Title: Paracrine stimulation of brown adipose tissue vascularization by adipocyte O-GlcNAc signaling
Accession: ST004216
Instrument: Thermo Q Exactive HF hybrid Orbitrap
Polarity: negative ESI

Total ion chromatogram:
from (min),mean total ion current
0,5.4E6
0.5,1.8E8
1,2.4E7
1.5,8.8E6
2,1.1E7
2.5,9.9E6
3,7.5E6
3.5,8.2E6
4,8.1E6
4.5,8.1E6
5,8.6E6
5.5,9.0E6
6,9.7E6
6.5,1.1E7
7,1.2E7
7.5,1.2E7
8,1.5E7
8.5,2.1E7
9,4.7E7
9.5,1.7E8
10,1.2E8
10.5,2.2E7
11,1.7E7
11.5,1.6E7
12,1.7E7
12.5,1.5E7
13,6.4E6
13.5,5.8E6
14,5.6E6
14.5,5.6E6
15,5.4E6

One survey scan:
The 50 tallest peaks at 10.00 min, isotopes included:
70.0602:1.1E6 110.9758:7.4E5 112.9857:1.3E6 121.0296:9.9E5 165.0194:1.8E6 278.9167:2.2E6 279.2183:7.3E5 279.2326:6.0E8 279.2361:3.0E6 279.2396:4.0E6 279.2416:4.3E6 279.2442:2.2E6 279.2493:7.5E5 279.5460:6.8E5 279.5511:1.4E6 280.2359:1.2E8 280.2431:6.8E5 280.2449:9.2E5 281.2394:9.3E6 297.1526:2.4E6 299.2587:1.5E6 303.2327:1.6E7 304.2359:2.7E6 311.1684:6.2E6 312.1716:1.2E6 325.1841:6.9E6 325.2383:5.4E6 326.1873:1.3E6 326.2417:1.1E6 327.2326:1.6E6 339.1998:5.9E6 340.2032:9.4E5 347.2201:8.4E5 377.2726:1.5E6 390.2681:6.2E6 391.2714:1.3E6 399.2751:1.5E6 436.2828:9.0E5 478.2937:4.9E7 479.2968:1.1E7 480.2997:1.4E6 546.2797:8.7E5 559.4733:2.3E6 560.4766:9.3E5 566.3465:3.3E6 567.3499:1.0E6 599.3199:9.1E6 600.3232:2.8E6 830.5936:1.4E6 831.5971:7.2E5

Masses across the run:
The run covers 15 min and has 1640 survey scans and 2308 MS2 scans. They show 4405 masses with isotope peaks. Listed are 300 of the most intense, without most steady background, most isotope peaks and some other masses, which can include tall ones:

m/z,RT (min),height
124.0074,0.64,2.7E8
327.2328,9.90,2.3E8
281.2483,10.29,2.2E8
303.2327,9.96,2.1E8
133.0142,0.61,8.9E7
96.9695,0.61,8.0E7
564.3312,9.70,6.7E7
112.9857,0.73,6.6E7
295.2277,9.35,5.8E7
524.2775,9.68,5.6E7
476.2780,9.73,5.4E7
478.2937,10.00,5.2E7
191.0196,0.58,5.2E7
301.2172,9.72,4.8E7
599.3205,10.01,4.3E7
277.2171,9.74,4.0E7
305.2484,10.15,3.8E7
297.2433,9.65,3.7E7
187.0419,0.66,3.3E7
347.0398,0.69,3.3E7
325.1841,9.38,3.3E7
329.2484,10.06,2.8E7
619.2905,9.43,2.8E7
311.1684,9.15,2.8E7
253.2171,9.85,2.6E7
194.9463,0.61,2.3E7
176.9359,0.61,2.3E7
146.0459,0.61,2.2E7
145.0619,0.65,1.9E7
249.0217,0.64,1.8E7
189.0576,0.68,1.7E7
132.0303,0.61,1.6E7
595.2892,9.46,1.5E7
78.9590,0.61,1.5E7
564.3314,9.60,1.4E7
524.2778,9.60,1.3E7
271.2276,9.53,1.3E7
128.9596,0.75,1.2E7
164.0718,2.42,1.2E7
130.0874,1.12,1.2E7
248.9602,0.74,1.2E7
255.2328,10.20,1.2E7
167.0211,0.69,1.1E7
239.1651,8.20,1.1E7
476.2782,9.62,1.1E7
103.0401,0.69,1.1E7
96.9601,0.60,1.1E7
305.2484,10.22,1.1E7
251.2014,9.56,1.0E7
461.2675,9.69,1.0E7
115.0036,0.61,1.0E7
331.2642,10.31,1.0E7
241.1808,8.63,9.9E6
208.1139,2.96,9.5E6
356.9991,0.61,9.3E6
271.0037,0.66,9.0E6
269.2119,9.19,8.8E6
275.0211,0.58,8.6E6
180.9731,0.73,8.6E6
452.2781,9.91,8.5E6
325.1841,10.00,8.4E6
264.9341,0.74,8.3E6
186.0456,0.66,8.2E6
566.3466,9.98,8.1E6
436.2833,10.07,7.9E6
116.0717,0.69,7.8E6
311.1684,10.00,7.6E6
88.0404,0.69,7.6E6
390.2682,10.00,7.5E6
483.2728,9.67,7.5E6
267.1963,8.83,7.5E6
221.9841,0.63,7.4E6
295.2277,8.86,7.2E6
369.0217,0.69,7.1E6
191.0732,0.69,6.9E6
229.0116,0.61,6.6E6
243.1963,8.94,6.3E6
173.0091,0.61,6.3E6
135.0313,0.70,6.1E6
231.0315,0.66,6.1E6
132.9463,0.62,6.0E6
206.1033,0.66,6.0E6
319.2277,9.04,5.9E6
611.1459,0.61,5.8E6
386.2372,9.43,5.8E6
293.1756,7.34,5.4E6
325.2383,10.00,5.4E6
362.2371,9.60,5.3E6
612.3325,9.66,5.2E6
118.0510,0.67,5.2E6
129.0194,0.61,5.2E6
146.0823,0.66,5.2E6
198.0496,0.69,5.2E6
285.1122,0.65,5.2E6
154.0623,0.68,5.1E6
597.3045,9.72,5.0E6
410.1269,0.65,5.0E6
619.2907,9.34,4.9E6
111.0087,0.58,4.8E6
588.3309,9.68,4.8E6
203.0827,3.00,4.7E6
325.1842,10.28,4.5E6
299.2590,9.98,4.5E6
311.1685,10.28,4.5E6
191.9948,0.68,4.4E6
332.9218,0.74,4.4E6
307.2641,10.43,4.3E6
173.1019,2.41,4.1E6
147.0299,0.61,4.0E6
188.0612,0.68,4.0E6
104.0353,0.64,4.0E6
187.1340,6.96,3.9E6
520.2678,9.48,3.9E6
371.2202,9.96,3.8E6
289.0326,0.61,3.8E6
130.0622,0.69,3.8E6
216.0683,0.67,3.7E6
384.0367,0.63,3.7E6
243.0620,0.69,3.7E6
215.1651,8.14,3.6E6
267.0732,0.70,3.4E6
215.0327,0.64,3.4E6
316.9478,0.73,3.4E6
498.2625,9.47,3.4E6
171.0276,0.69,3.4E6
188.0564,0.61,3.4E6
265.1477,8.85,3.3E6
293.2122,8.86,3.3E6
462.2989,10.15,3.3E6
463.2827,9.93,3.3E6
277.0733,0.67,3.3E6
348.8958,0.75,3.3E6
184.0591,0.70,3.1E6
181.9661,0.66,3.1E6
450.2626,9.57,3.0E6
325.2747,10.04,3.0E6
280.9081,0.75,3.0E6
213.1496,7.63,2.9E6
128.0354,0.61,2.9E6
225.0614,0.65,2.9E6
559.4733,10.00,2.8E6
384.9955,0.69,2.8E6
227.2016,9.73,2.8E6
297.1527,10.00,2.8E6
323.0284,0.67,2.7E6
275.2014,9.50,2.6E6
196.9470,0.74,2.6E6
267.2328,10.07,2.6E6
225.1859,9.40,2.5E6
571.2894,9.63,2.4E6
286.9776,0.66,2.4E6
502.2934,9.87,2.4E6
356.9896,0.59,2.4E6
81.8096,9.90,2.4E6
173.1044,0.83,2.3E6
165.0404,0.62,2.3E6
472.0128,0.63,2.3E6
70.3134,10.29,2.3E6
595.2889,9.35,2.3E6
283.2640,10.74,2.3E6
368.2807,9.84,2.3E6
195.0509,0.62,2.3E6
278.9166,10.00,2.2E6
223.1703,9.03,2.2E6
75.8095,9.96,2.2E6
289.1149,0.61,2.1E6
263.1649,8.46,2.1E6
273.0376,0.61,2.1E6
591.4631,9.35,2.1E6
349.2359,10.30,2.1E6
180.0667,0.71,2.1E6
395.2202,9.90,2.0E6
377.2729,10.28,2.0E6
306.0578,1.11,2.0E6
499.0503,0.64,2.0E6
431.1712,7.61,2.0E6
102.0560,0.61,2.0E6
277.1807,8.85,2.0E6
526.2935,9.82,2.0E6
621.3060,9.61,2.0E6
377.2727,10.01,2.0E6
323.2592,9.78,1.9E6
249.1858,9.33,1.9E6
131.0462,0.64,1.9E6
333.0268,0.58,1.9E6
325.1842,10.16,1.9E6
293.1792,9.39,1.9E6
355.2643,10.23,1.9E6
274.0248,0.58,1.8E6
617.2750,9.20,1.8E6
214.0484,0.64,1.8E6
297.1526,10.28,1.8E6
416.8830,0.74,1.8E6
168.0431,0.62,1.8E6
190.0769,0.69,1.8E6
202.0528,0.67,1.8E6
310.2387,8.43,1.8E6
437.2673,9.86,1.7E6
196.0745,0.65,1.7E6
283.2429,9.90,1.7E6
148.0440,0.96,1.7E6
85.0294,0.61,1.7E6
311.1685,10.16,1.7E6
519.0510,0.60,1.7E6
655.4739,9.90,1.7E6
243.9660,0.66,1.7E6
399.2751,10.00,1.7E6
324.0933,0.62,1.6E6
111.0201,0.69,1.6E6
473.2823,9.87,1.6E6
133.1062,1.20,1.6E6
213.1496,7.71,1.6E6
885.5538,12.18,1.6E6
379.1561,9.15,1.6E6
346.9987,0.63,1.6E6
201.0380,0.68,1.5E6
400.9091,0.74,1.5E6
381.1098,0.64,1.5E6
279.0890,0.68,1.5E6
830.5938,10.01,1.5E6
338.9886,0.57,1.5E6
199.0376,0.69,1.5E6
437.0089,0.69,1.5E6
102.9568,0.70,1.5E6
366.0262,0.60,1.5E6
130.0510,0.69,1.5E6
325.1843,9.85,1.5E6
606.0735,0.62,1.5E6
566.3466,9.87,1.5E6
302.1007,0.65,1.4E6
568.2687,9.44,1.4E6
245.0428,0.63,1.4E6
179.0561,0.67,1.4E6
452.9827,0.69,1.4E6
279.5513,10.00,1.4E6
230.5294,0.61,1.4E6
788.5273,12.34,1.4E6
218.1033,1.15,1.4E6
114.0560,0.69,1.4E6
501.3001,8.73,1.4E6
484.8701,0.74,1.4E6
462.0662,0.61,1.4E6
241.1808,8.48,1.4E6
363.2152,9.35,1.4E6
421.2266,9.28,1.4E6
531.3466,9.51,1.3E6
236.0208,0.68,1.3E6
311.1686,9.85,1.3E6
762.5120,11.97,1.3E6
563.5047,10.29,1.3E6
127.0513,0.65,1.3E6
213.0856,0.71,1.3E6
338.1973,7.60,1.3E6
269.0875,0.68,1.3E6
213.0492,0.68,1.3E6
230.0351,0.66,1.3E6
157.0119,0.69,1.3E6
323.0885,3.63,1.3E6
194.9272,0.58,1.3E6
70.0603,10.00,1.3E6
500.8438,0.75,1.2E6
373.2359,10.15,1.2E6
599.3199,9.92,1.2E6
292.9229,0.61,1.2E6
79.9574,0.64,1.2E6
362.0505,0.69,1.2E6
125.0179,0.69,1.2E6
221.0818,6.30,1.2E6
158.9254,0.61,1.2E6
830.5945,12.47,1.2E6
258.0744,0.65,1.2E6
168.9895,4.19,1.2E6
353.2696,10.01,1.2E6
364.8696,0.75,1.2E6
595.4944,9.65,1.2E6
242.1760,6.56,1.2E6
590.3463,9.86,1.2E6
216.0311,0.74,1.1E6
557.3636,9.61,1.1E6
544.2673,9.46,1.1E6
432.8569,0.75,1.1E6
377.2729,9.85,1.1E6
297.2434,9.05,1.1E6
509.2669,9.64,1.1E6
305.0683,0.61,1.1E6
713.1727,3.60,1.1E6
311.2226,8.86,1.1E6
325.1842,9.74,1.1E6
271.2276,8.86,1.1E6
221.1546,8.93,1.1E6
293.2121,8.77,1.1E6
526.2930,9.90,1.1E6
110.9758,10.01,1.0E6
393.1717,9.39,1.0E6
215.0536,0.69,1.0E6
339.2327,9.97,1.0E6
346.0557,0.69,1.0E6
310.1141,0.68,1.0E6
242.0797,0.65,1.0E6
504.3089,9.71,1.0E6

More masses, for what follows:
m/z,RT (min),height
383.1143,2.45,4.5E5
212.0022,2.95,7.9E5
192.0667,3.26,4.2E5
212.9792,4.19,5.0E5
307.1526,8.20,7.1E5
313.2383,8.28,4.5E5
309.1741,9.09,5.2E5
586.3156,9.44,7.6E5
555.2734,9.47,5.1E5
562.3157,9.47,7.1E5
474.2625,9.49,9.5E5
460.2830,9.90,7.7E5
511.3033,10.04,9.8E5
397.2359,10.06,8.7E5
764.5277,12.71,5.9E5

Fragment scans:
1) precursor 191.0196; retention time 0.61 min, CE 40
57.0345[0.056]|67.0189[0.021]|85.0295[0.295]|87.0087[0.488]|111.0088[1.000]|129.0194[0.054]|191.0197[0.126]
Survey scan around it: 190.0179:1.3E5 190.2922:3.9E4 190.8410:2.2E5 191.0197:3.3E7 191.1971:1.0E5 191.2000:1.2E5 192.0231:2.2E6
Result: Citric acid, C6H8O7, [M-H]-, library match (level 2). SMILES O=C(O)CC(O)(CC(=O)O)C(=O)O.
Peaks: 57.0345 C3H5O-; 85.0295 C4H5O2-; 87.0087 C3H3O3-; 111.0088 C5H3O3-; 129.0194 C5H5O4-; 191.0197 precursor

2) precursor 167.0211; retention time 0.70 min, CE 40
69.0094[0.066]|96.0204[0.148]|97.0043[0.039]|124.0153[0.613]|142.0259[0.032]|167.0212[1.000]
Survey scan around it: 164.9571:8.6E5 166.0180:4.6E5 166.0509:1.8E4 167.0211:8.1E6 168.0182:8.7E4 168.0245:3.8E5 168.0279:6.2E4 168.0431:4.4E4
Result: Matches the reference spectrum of Uric acid. Formula C5H4N4O3, ion [M-H]-, structure Oc1nc(O)c2nc(O)[nH]c2n1.
Peaks: 69.0094 C2HN2O-; 96.0204 C3H2N3O-; 97.0043 C3HN2O2-; 124.0153 C4H2N3O2-; 167.0212 precursor

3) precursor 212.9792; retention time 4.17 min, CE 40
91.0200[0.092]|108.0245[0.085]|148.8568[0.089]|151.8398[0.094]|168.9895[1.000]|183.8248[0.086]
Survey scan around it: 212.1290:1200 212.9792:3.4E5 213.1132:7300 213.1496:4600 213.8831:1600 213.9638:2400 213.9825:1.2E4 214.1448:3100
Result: [M-H]- of C4HF7O2; best candidate, uncertain: PFBA, O=C(O)C(F)(F)C(F)(F)C(F)(F)F. Class: Alkyl halides.
Peaks: 168.9895 C3F7-
Possible structures for C4HF7O2 [M-H]- (probability): 64% PFBA, O=C(O)C(F)(F)C(F)(F)C(F)(F)F; 16% 2,3,3,3-tetrafluoro-2-(trifluoromethyl)propanoic acid, O=C(O)C(F)(C(F)(F)F)C(F)(F)F; 20% not listed

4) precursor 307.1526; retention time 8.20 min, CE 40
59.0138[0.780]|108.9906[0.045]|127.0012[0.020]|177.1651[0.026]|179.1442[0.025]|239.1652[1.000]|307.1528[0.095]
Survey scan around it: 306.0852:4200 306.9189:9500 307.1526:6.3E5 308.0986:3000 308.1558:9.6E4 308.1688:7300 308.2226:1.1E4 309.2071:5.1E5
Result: A weak lead: FA 14:2;O, C14H24O3, [M-H+HCOONa]-. This ion alone may not settle the call.
Peaks: 59.0138 C2H3O2-; 108.9906 C3H2NaO3-; 239.1652 C14H23O3-; 307.1528 precursor

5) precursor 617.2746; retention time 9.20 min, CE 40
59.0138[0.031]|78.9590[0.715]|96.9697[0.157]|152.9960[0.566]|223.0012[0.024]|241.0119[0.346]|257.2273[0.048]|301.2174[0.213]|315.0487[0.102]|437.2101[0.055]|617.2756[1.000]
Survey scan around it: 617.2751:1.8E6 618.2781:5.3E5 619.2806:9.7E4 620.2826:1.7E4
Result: [M-H]- of LPI 20:5, C29H47O12P (rule-based lipid annotation).
Peaks: 59.0138 C2H3O2-; 78.9590 O3P-; 96.9697 H2O4P-; 152.9960 C3H6O5P-; 241.0119 C6H10O8P-; 257.2273 C19H29-; 301.2174 C20H29O2-; 315.0487 C9H16O10P-; 437.2101 C23H34O6P-; 617.2756 precursor

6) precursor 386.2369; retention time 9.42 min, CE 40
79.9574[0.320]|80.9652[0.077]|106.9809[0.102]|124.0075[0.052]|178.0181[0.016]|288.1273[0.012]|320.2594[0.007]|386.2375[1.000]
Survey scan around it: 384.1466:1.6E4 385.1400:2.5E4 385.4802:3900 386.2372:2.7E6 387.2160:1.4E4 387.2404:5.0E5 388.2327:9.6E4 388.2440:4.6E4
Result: A weak lead: FA 18:2 amide of taurine, C20H37NO4S, [M-H]-.
Peaks: 80.9652 HO3S-; 106.9809 C2H3O3S-; 124.0075 C2H6NO3S-; 178.0181 C5H8NO4S-; 386.2375 precursor

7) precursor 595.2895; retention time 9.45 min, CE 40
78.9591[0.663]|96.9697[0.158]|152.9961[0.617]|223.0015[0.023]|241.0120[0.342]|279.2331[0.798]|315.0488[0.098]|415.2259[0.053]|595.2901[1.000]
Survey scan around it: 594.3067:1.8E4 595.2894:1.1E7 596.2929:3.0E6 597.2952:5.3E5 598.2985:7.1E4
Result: Level 3: LPI 18:2 | C27H49O12P | [M-H]-.
Peaks: 78.9591 O3P-; 96.9697 H2O4P-; 152.9961 C3H6O5P-; 241.0120 C6H10O8P-; 279.2331 C18H31O2-; 315.0488 C9H16O10P-; 415.2259 C21H36O6P-; 595.2901 precursor

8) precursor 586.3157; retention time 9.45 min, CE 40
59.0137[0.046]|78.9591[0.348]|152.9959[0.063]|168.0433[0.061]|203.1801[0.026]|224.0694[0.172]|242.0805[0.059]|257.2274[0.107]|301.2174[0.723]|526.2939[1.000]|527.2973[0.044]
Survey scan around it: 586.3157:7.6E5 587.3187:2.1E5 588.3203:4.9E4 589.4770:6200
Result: Lipid: LPC 20:5 (C28H48NO7P, [M+HCOO]-).
Peaks: 59.0137 C2H3O2-; 78.9591 O3P-; 152.9959 C3H6O5P-; 168.0433 C4H11NO4P-; 224.0694 C7H15NO5P-; 242.0805 C7H17NO6P-; 257.2274 C19H29-; 301.2174 C20H29O2-; 526.2939 C27H45NO7P-

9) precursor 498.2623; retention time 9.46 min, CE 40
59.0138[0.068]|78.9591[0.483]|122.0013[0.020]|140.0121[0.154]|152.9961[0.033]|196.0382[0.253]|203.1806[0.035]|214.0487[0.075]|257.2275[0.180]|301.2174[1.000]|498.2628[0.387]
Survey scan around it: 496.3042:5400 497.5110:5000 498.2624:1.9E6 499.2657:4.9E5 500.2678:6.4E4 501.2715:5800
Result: [M-H]- of LPE 20:5, C25H42NO7P (rule-based lipid annotation).
Peaks: 59.0138 C2H3O2-; 78.9591 O3P-; 140.0121 C2H7NO4P-; 196.0382 C5H11NO5P-; 214.0487 C5H13NO6P-; 257.2275 C19H29-; 301.2174 C20H29O2-; 498.2628 precursor

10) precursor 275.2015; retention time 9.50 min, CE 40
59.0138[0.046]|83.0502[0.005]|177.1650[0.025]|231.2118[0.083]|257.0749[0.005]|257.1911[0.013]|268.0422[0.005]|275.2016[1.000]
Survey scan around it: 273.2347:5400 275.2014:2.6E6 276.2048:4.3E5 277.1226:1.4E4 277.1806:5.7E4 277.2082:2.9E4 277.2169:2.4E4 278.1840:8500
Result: A weak lead: FA 18:4, C18H28O2, [M-H]-.
Peaks: 59.0138 C2H3O2-; 83.0502 C5H7O-; 177.1650 C13H21-; 231.2118 C17H27-; 257.1911 C18H25O-; 275.2016 precursor

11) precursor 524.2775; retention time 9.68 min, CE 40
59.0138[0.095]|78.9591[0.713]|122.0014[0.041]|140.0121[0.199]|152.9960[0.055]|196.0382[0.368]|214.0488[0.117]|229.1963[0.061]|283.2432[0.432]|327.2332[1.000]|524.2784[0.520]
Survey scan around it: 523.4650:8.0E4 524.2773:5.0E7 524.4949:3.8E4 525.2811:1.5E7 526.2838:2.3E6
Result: [M-H]- of LPE 22:6, C27H44NO7P (rule-based lipid annotation).
Peaks: 59.0138 C2H3O2-; 78.9591 O3P-; 122.0014 C2H5NO3P-; 140.0121 C2H7NO4P-; 152.9960 C3H6O5P-; 196.0382 C5H11NO5P-; 214.0488 C5H13NO6P-; 229.1963 C17H25-; 283.2432 C21H31-; 327.2332 C22H31O2-; 524.2784 precursor

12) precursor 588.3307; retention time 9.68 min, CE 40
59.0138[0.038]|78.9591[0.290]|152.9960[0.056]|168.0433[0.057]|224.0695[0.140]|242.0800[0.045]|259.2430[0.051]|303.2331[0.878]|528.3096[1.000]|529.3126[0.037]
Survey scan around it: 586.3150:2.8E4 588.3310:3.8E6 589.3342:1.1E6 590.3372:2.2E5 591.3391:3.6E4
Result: Level 3: LPC 20:4 | C28H50NO7P | [M+HCOO]-.
Peaks: 78.9591 O3P-; 152.9960 C3H6O5P-; 168.0433 C4H11NO4P-; 224.0695 C7H15NO5P-; 242.0800 C7H17NO6P-; 259.2430 C19H31-; 303.2331 C20H31O2-; 528.3096 C27H47NO7P-

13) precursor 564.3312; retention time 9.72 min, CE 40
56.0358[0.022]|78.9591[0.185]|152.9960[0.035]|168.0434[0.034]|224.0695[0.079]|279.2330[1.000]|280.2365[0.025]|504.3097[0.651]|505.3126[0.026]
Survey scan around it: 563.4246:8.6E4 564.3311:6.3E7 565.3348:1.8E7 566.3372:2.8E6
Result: [M+HCOO]- of LPC 18:2, C26H50NO7P (rule-based lipid annotation).
Peaks: 78.9591 O3P-; 224.0695 C7H15NO5P-; 279.2330 C18H31O2-; 504.3097 C25H47NO7P-

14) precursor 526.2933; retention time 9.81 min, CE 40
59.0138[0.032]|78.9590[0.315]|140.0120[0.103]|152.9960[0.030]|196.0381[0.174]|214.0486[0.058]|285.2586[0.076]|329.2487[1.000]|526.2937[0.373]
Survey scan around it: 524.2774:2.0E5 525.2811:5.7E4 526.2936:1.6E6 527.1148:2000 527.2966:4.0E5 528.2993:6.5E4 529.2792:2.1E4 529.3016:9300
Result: Level 3: LPE 22:5 | C27H46NO7P | [M-H]-. Double-bond position and branching are not determined.
Peaks: 78.9590 O3P-; 140.0120 C2H7NO4P-; 196.0381 C5H11NO5P-; 214.0486 C5H13NO6P-; 285.2586 C21H33-; 329.2487 C22H33O2-; 526.2937 precursor

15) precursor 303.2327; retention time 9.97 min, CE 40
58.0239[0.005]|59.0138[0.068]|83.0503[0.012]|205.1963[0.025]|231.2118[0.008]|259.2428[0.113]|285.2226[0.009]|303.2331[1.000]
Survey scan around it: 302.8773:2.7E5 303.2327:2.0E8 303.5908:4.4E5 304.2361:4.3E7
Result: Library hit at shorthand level: FA 20:4 | C20H32O2 | [M-H]-.
Peaks: 59.0138 C2H3O2-; 83.0503 C5H7O-; 205.1963 C15H25-; 231.2118 C17H27-; 259.2428 C19H31-; 285.2226 C20H29O-; 303.2331 precursor

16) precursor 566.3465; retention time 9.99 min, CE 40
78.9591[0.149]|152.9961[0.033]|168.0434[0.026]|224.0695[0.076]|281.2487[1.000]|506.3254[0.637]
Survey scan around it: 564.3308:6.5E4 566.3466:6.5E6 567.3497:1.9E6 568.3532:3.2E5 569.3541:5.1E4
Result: Fragments are those of a lysophosphatidylcholine. Mass fits LPC 18:1, C26H52NO7P, as [M+HCOO]-.
Peaks: 78.9591 O3P-; 224.0695 C7H15NO5P-; 281.2487 C18H33O2-; 506.3254 C25H49NO7P-

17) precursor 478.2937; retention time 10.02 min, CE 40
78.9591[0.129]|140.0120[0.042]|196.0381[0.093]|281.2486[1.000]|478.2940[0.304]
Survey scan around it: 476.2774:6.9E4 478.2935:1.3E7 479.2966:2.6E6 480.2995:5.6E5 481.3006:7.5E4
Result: [M-H]- of LPE 18:1, C23H46NO7P (rule-based lipid annotation). The chain is known only by its carbons and double bonds.
Peaks: 78.9591 O3P-; 140.0120 C2H7NO4P-; 196.0381 C5H11NO5P-; 281.2486 C18H33O2-; 478.2940 precursor

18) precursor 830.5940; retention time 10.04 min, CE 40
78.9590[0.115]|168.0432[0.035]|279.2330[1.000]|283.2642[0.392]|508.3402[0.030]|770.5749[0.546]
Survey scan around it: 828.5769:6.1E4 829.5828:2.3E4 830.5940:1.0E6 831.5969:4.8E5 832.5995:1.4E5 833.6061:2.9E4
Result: Lipid: PC 18:0_18:2 (C44H84NO8P, [M+HCOO]-).
Peaks: 78.9590 O3P-; 279.2330 C18H31O2-; 283.2642 C18H35O2-

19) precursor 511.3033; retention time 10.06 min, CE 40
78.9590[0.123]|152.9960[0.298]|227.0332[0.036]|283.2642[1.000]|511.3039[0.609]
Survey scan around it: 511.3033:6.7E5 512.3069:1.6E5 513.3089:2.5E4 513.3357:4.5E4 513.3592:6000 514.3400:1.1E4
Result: Fragments are those of a lysophosphatidylglycerol. Mass fits LPG 18:0, C24H49O9P, as [M-H]-.
Peaks: 78.9590 O3P-; 152.9960 C3H6O5P-; 283.2642 C18H35O2-; 511.3039 precursor

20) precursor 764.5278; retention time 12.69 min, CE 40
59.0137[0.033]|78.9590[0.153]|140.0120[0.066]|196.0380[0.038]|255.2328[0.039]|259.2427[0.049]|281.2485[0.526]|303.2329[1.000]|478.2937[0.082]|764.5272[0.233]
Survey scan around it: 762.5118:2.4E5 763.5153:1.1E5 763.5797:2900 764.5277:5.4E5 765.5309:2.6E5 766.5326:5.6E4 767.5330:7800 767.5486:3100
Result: Fragments are those of a phosphatidylethanolamine. Mass fits PE 18:1_20:4, C43H76NO8P, as [M-H]-.
Peaks: 78.9590 O3P-; 140.0120 C2H7NO4P-; 259.2427 C19H31-; 281.2485 C18H33O2-; 303.2329 C20H31O2-; 478.2937 C23H45NO7P-; 764.5272 precursor

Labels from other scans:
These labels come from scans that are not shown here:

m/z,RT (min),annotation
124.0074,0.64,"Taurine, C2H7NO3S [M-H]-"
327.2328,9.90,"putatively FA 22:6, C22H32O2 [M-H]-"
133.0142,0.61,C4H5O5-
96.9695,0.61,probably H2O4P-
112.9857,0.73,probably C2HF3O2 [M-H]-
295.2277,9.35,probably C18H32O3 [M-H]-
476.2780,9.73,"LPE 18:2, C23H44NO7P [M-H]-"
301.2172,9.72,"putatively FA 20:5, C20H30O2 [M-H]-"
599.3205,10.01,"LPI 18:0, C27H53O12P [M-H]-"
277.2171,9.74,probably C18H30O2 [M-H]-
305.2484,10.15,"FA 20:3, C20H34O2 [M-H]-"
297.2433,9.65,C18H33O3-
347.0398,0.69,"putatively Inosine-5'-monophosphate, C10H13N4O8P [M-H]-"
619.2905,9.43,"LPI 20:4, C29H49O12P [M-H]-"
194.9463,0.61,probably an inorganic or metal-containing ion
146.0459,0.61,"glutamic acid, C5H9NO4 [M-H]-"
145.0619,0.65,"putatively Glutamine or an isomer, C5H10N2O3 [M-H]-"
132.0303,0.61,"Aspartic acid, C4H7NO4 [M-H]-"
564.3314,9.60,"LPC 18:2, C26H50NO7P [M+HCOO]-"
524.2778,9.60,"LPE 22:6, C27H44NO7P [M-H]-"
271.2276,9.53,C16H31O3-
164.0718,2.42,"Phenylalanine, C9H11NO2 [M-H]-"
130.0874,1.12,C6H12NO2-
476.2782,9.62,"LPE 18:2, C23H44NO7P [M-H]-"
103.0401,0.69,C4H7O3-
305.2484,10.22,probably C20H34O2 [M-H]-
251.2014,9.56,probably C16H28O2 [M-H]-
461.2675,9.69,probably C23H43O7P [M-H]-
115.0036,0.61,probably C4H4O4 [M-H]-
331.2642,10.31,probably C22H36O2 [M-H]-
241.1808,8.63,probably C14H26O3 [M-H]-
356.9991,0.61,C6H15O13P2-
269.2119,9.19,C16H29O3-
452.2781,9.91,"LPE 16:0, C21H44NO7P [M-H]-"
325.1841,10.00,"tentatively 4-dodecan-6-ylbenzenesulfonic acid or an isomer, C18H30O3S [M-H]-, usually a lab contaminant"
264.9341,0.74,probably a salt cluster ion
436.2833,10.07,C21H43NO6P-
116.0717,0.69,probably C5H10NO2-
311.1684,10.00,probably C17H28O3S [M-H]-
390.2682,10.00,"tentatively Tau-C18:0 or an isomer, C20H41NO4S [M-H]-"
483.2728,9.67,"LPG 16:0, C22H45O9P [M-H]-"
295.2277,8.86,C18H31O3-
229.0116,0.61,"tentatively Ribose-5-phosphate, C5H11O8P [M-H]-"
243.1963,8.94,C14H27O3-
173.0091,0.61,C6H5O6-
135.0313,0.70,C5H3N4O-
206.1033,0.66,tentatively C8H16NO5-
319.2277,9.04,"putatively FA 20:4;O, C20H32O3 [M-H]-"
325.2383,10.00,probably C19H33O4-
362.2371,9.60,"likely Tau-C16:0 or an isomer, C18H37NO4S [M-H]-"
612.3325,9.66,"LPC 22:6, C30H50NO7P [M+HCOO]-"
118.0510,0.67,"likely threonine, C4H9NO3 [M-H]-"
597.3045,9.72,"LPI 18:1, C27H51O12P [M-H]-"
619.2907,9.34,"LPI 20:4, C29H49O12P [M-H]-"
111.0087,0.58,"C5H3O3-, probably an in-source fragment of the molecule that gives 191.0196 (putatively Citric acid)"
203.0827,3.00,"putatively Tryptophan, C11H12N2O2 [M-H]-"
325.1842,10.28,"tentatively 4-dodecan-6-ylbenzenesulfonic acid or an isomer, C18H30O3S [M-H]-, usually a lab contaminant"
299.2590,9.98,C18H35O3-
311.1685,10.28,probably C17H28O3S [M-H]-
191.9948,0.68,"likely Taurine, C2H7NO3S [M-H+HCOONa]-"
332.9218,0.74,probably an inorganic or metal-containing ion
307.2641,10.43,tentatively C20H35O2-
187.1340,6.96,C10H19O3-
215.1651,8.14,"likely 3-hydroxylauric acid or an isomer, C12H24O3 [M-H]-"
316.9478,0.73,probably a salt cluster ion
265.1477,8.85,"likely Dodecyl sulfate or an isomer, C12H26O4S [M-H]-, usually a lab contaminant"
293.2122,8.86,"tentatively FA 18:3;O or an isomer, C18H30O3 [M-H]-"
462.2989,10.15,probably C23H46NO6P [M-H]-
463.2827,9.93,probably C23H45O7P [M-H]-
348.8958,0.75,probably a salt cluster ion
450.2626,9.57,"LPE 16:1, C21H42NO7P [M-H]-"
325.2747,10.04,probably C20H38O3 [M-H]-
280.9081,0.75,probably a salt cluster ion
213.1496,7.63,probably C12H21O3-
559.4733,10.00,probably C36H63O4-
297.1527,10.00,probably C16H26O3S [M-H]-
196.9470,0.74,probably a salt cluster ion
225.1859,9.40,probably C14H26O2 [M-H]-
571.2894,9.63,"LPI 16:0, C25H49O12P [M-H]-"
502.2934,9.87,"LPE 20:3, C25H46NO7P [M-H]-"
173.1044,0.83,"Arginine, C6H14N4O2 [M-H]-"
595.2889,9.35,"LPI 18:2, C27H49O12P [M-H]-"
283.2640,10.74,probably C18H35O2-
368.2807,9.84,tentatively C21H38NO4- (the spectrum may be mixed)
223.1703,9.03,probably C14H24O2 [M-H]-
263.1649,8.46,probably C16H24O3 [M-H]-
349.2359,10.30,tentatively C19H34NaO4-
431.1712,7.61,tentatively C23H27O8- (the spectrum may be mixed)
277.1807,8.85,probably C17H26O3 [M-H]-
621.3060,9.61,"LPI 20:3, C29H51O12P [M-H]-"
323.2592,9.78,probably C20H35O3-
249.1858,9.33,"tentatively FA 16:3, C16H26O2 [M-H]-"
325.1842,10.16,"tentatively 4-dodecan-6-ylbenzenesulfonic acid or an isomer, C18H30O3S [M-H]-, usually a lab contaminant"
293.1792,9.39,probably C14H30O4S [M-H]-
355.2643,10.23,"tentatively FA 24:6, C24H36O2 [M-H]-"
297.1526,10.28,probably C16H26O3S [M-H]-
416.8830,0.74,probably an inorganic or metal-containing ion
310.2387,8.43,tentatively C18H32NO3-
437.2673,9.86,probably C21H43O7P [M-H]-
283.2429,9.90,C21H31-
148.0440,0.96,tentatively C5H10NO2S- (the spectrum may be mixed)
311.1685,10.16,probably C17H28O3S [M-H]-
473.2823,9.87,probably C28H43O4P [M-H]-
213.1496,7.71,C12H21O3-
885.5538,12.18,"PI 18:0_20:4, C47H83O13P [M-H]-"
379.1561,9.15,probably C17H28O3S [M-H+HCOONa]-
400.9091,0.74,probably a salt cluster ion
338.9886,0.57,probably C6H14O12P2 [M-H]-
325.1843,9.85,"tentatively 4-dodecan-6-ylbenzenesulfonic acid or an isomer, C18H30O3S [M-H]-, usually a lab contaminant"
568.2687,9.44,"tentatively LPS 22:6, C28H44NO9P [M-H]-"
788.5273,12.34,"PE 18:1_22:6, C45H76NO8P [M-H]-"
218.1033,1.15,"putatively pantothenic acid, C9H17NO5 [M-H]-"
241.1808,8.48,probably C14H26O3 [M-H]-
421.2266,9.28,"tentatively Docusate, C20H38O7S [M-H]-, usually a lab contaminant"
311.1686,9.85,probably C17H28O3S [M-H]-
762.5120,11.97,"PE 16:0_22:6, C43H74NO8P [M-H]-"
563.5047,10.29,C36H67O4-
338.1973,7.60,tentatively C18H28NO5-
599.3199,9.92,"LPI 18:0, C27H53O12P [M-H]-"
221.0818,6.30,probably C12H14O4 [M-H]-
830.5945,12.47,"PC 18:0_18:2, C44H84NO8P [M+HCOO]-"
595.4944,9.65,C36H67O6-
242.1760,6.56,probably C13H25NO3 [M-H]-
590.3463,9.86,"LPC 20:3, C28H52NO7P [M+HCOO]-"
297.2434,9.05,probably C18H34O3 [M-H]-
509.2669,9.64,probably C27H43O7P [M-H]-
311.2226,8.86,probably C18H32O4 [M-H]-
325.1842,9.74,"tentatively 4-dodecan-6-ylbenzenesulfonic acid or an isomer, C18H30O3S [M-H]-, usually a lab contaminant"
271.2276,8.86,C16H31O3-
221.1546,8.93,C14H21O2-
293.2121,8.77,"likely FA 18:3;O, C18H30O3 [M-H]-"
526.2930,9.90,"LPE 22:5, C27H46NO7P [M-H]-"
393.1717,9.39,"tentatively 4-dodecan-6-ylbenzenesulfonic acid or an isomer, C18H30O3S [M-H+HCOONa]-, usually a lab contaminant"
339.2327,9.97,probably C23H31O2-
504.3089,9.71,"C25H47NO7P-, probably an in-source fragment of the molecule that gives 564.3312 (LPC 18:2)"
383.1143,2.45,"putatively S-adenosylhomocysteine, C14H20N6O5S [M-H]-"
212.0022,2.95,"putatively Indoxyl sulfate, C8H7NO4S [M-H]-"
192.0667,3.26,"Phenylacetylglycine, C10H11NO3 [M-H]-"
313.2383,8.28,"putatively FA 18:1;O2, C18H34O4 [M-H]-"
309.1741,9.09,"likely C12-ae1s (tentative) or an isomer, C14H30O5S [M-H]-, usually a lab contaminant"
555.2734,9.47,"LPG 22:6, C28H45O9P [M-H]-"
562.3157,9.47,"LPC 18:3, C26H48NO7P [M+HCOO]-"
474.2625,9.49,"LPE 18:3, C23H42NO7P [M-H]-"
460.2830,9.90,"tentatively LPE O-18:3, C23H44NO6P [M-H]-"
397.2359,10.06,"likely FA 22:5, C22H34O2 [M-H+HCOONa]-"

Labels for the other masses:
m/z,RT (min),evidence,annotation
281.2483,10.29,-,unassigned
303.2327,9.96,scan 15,"putatively FA 20:4, C20H32O2 [M-H]-"
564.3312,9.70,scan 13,"LPC 18:2, C26H50NO7P [M+HCOO]-"
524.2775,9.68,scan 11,"LPE 22:6, C27H44NO7P [M-H]-"
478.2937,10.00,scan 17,"LPE 18:1, C23H46NO7P [M-H]-"
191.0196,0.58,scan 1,"putatively Citric acid, C6H8O7 [M-H]-"
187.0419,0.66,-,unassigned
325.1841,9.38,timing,"probably [M-H]- of the molecule that gives 393.1717 (tentatively 4-dodecan-6-ylbenzenesulfonic acid or an isomer), usually a lab contaminant"
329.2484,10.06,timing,probably [M-H]- of the molecule that gives 397.2359 (likely FA 22:5)
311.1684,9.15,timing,probably [M-H]- of the molecule that gives 379.1561 (C17H28O3S)
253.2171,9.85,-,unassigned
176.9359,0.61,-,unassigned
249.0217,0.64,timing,probably [2M-H]- of the molecule that gives 124.0074 (Taurine)
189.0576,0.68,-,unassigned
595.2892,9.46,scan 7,"LPI 18:2, C27H49O12P [M-H]-"
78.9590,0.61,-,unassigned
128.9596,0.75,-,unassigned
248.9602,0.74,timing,probably [2M+Na-2H]- of the molecule that gives 112.9857 (C2HF3O2)
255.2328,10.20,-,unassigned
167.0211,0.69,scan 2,"putatively Uric acid, C5H4N4O3 [M-H]-"
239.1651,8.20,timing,probably [M-H]- of the molecule that gives 307.1526 (tentatively FA 14:2;O)
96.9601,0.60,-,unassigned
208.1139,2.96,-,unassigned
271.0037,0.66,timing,probably [2M+Na-2H]- of the molecule that gives 124.0074 (Taurine)
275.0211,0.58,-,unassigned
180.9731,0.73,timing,probably [M-H+HCOONa]- of the molecule that gives 112.9857 (C2HF3O2)
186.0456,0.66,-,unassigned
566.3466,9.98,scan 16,"LPC 18:1, C26H52NO7P [M+HCOO]-"
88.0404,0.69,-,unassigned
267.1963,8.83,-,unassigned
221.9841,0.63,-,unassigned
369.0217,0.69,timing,probably [M+Na-2H]- of the molecule that gives 347.0398 (putatively Inosine-5'-monophosphate)
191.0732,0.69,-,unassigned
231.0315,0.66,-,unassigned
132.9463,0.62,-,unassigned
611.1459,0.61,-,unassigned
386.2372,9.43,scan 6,"tentatively FA 18:2 amide of taurine, C20H37NO4S [M-H]-"
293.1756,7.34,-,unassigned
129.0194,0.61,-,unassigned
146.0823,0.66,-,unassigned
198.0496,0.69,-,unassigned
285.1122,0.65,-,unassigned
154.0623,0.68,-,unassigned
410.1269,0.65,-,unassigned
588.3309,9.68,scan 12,"LPC 20:4, C28H50NO7P [M+HCOO]-"
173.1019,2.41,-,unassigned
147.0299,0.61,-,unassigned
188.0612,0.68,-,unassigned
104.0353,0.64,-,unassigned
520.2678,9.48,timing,probably [M+HCOO]- of the molecule that gives 474.2625 (LPE 18:3)
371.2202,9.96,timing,probably [M-H+HCOONa]- of the molecule that gives 303.2327 (putatively FA 20:4)
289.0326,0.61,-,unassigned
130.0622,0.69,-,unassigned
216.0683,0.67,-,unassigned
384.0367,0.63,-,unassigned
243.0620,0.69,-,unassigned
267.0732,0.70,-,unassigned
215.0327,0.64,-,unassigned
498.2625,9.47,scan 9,"LPE 20:5, C25H42NO7P [M-H]-"
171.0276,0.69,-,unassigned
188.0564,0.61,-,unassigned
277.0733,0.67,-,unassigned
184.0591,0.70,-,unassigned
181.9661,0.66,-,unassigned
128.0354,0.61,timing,probably [M-H-H2O]- of the molecule that gives 146.0459 (glutamic acid)
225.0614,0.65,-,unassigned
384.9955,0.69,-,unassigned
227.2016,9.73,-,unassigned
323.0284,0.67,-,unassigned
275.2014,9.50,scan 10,"tentatively FA 18:4, C18H28O2 [M-H]-"
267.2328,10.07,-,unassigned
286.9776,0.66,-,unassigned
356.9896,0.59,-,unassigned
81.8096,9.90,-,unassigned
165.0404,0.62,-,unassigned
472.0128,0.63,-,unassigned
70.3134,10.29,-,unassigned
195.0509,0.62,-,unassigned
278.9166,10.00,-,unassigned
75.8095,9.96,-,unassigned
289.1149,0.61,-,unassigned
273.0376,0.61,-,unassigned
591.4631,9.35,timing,probably [2M-H]- of the molecule that gives 295.2277 (C18H32O3)
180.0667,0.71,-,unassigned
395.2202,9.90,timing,probably [M-H+HCOONa]- of the molecule that gives 327.2328 (putatively FA 22:6)
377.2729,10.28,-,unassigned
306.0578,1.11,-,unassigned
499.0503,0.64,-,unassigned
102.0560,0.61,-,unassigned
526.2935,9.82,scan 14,"LPE 22:5, C27H46NO7P [M-H]-"
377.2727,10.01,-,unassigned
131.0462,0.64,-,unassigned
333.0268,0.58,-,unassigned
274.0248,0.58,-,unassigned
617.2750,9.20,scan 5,"LPI 20:5, C29H47O12P [M-H]-"
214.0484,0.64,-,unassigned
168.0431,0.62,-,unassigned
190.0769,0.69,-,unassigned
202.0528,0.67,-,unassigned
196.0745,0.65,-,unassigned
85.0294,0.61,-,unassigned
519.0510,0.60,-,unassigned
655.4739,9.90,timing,probably [2M-H]- of the molecule that gives 327.2328 (putatively FA 22:6)
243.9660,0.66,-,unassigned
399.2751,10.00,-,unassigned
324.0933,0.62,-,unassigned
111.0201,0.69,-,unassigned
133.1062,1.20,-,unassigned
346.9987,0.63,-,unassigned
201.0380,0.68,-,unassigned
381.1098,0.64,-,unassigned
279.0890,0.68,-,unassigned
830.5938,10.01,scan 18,"PC 18:0_18:2, C44H84NO8P [M+HCOO]-"
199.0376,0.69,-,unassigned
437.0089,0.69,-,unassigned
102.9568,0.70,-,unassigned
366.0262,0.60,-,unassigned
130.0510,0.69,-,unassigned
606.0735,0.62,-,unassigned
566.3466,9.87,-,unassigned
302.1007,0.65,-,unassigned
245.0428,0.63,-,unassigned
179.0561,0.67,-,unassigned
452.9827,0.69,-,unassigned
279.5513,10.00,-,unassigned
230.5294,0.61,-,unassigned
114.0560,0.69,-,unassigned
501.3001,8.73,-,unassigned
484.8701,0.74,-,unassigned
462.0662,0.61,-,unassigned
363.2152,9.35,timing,probably [M-H+HCOONa]- of the molecule that gives 295.2277 (C18H32O3)
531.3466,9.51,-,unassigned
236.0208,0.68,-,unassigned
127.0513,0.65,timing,probably [M-H-H2O]- of the molecule that gives 145.0619 (putatively Glutamine or an isomer)
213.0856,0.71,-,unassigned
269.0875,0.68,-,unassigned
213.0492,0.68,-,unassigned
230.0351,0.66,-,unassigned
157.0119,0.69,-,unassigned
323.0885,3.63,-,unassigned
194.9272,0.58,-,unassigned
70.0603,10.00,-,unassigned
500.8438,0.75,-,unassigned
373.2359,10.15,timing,probably [M-H+HCOONa]- of the molecule that gives 305.2484 (FA 20:3)
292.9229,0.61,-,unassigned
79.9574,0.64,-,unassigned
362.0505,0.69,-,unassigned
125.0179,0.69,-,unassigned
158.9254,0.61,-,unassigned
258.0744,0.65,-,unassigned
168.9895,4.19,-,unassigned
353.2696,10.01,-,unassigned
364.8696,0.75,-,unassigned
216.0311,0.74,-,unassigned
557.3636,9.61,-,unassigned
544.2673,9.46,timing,probably [M+HCOO]- of the molecule that gives 498.2625 (LPE 20:5)
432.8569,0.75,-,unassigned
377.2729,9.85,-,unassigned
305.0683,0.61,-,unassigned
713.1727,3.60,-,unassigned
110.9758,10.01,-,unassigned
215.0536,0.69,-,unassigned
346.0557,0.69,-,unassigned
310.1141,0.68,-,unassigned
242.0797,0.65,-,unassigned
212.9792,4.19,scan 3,"tentatively PFBA, C4HF7O2 [M-H]-, usually a lab contaminant"
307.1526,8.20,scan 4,"tentatively FA 14:2;O, C14H24O3 [M-H+HCOONa]-"
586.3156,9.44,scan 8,"LPC 20:5, C28H48NO7P [M+HCOO]-"
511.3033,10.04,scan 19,"LPG 18:0, C24H49O9P [M-H]-"
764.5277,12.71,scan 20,"PE 18:1_20:4, C43H76NO8P [M-H]-"

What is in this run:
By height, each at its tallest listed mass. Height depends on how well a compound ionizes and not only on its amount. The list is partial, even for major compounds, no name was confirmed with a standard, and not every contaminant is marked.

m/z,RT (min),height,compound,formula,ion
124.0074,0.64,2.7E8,Taurine,C2H7NO3S,[M-H]-
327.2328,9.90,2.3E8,putatively FA 22:6,C22H32O2,[M-H]-
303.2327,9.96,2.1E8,putatively FA 20:4,C20H32O2,[M-H]-
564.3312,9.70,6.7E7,LPC 18:2,C26H50NO7P,[M+HCOO]-
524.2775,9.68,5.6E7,LPE 22:6,C27H44NO7P,[M-H]-
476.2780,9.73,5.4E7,LPE 18:2,C23H44NO7P,[M-H]-
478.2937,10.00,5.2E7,LPE 18:1,C23H46NO7P,[M-H]-
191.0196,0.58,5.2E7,putatively Citric acid,C6H8O7,[M-H]-
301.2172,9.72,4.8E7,putatively FA 20:5,C20H30O2,[M-H]-
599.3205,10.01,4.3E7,LPI 18:0,C27H53O12P,[M-H]-
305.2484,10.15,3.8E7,FA 20:3,C20H34O2,[M-H]-
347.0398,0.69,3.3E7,putatively Inosine-5'-monophosphate,C10H13N4O8P,[M-H]-
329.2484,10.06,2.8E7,likely FA 22:5,C22H34O2,probably [M-H]-
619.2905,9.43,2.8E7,LPI 20:4,C29H49O12P,[M-H]-
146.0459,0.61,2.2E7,glutamic acid,C5H9NO4,[M-H]-
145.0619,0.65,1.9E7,putatively Glutamine or an isomer,C5H10N2O3,[M-H]-
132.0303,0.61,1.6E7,Aspartic acid,C4H7NO4,[M-H]-
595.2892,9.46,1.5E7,LPI 18:2,C27H49O12P,[M-H]-
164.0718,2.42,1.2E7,Phenylalanine,C9H11NO2,[M-H]-
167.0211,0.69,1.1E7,putatively Uric acid,C5H4N4O3,[M-H]-
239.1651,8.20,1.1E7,tentatively FA 14:2;O,C14H24O3,probably [M-H]-
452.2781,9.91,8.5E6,LPE 16:0,C21H44NO7P,[M-H]-
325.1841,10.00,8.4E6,"tentatively 4-dodecan-6-ylbenzenesulfonic acid or an isomer, usually a lab contaminant",C18H30O3S,[M-H]-
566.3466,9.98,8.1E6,LPC 18:1,C26H52NO7P,[M+HCOO]-
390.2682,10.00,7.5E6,tentatively Tau-C18:0 or an isomer,C20H41NO4S,[M-H]-
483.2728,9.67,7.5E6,LPG 16:0,C22H45O9P,[M-H]-
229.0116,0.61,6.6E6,tentatively Ribose-5-phosphate,C5H11O8P,[M-H]-
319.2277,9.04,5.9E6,putatively FA 20:4;O,C20H32O3,[M-H]-
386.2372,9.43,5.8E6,tentatively FA 18:2 amide of taurine,C20H37NO4S,[M-H]-
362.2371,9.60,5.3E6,likely Tau-C16:0 or an isomer,C18H37NO4S,[M-H]-
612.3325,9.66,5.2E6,LPC 22:6,C30H50NO7P,[M+HCOO]-
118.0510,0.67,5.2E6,likely threonine,C4H9NO3,[M-H]-
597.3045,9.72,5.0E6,LPI 18:1,C27H51O12P,[M-H]-
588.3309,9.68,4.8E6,LPC 20:4,C28H50NO7P,[M+HCOO]-
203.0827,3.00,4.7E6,putatively Tryptophan,C11H12N2O2,[M-H]-
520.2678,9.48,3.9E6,LPE 18:3,C23H42NO7P,probably [M+HCOO]-
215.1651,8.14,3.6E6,likely 3-hydroxylauric acid or an isomer,C12H24O3,[M-H]-
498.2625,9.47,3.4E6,LPE 20:5,C25H42NO7P,[M-H]-
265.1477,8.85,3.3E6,"likely Dodecyl sulfate or an isomer, usually a lab contaminant",C12H26O4S,[M-H]-
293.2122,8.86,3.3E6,tentatively FA 18:3;O or an isomer,C18H30O3,[M-H]-
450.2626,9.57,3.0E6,LPE 16:1,C21H42NO7P,[M-H]-
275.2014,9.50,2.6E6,tentatively FA 18:4,C18H28O2,[M-H]-
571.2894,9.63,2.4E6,LPI 16:0,C25H49O12P,[M-H]-
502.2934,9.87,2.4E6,LPE 20:3,C25H46NO7P,[M-H]-
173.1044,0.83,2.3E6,Arginine,C6H14N4O2,[M-H]-
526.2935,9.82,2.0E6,LPE 22:5,C27H46NO7P,[M-H]-
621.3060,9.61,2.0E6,LPI 20:3,C29H51O12P,[M-H]-
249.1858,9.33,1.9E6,tentatively FA 16:3,C16H26O2,[M-H]-
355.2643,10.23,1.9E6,tentatively FA 24:6,C24H36O2,[M-H]-
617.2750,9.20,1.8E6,LPI 20:5,C29H47O12P,[M-H]-
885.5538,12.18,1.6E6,PI 18:0_20:4,C47H83O13P,[M-H]-
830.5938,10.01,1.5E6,PC 18:0_18:2,C44H84NO8P,[M+HCOO]-
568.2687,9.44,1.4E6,tentatively LPS 22:6,C28H44NO9P,[M-H]-
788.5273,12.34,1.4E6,PE 18:1_22:6,C45H76NO8P,[M-H]-
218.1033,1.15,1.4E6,putatively pantothenic acid,C9H17NO5,[M-H]-
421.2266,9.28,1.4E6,"tentatively Docusate, usually a lab contaminant",C20H38O7S,[M-H]-
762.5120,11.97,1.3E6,PE 16:0_22:6,C43H74NO8P,[M-H]-
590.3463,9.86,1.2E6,LPC 20:3,C28H52NO7P,[M+HCOO]-
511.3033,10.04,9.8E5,LPG 18:0,C24H49O9P,[M-H]-
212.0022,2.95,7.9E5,putatively Indoxyl sulfate,C8H7NO4S,[M-H]-
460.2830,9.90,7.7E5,tentatively LPE O-18:3,C23H44NO6P,[M-H]-
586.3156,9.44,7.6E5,LPC 20:5,C28H48NO7P,[M+HCOO]-
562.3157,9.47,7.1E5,LPC 18:3,C26H48NO7P,[M+HCOO]-
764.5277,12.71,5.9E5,PE 18:1_20:4,C43H76NO8P,[M-H]-
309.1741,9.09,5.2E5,"likely C12-ae1s (tentative) or an isomer, usually a lab contaminant",C14H30O5S,[M-H]-
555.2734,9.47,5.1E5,LPG 22:6,C28H45O9P,[M-H]-
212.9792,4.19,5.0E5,"tentatively PFBA, usually a lab contaminant",C4HF7O2,[M-H]-
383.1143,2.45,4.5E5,putatively S-adenosylhomocysteine,C14H20N6O5S,[M-H]-
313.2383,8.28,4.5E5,putatively FA 18:1;O2,C18H34O4,[M-H]-
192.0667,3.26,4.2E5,Phenylacetylglycine,C10H11NO3,[M-H]-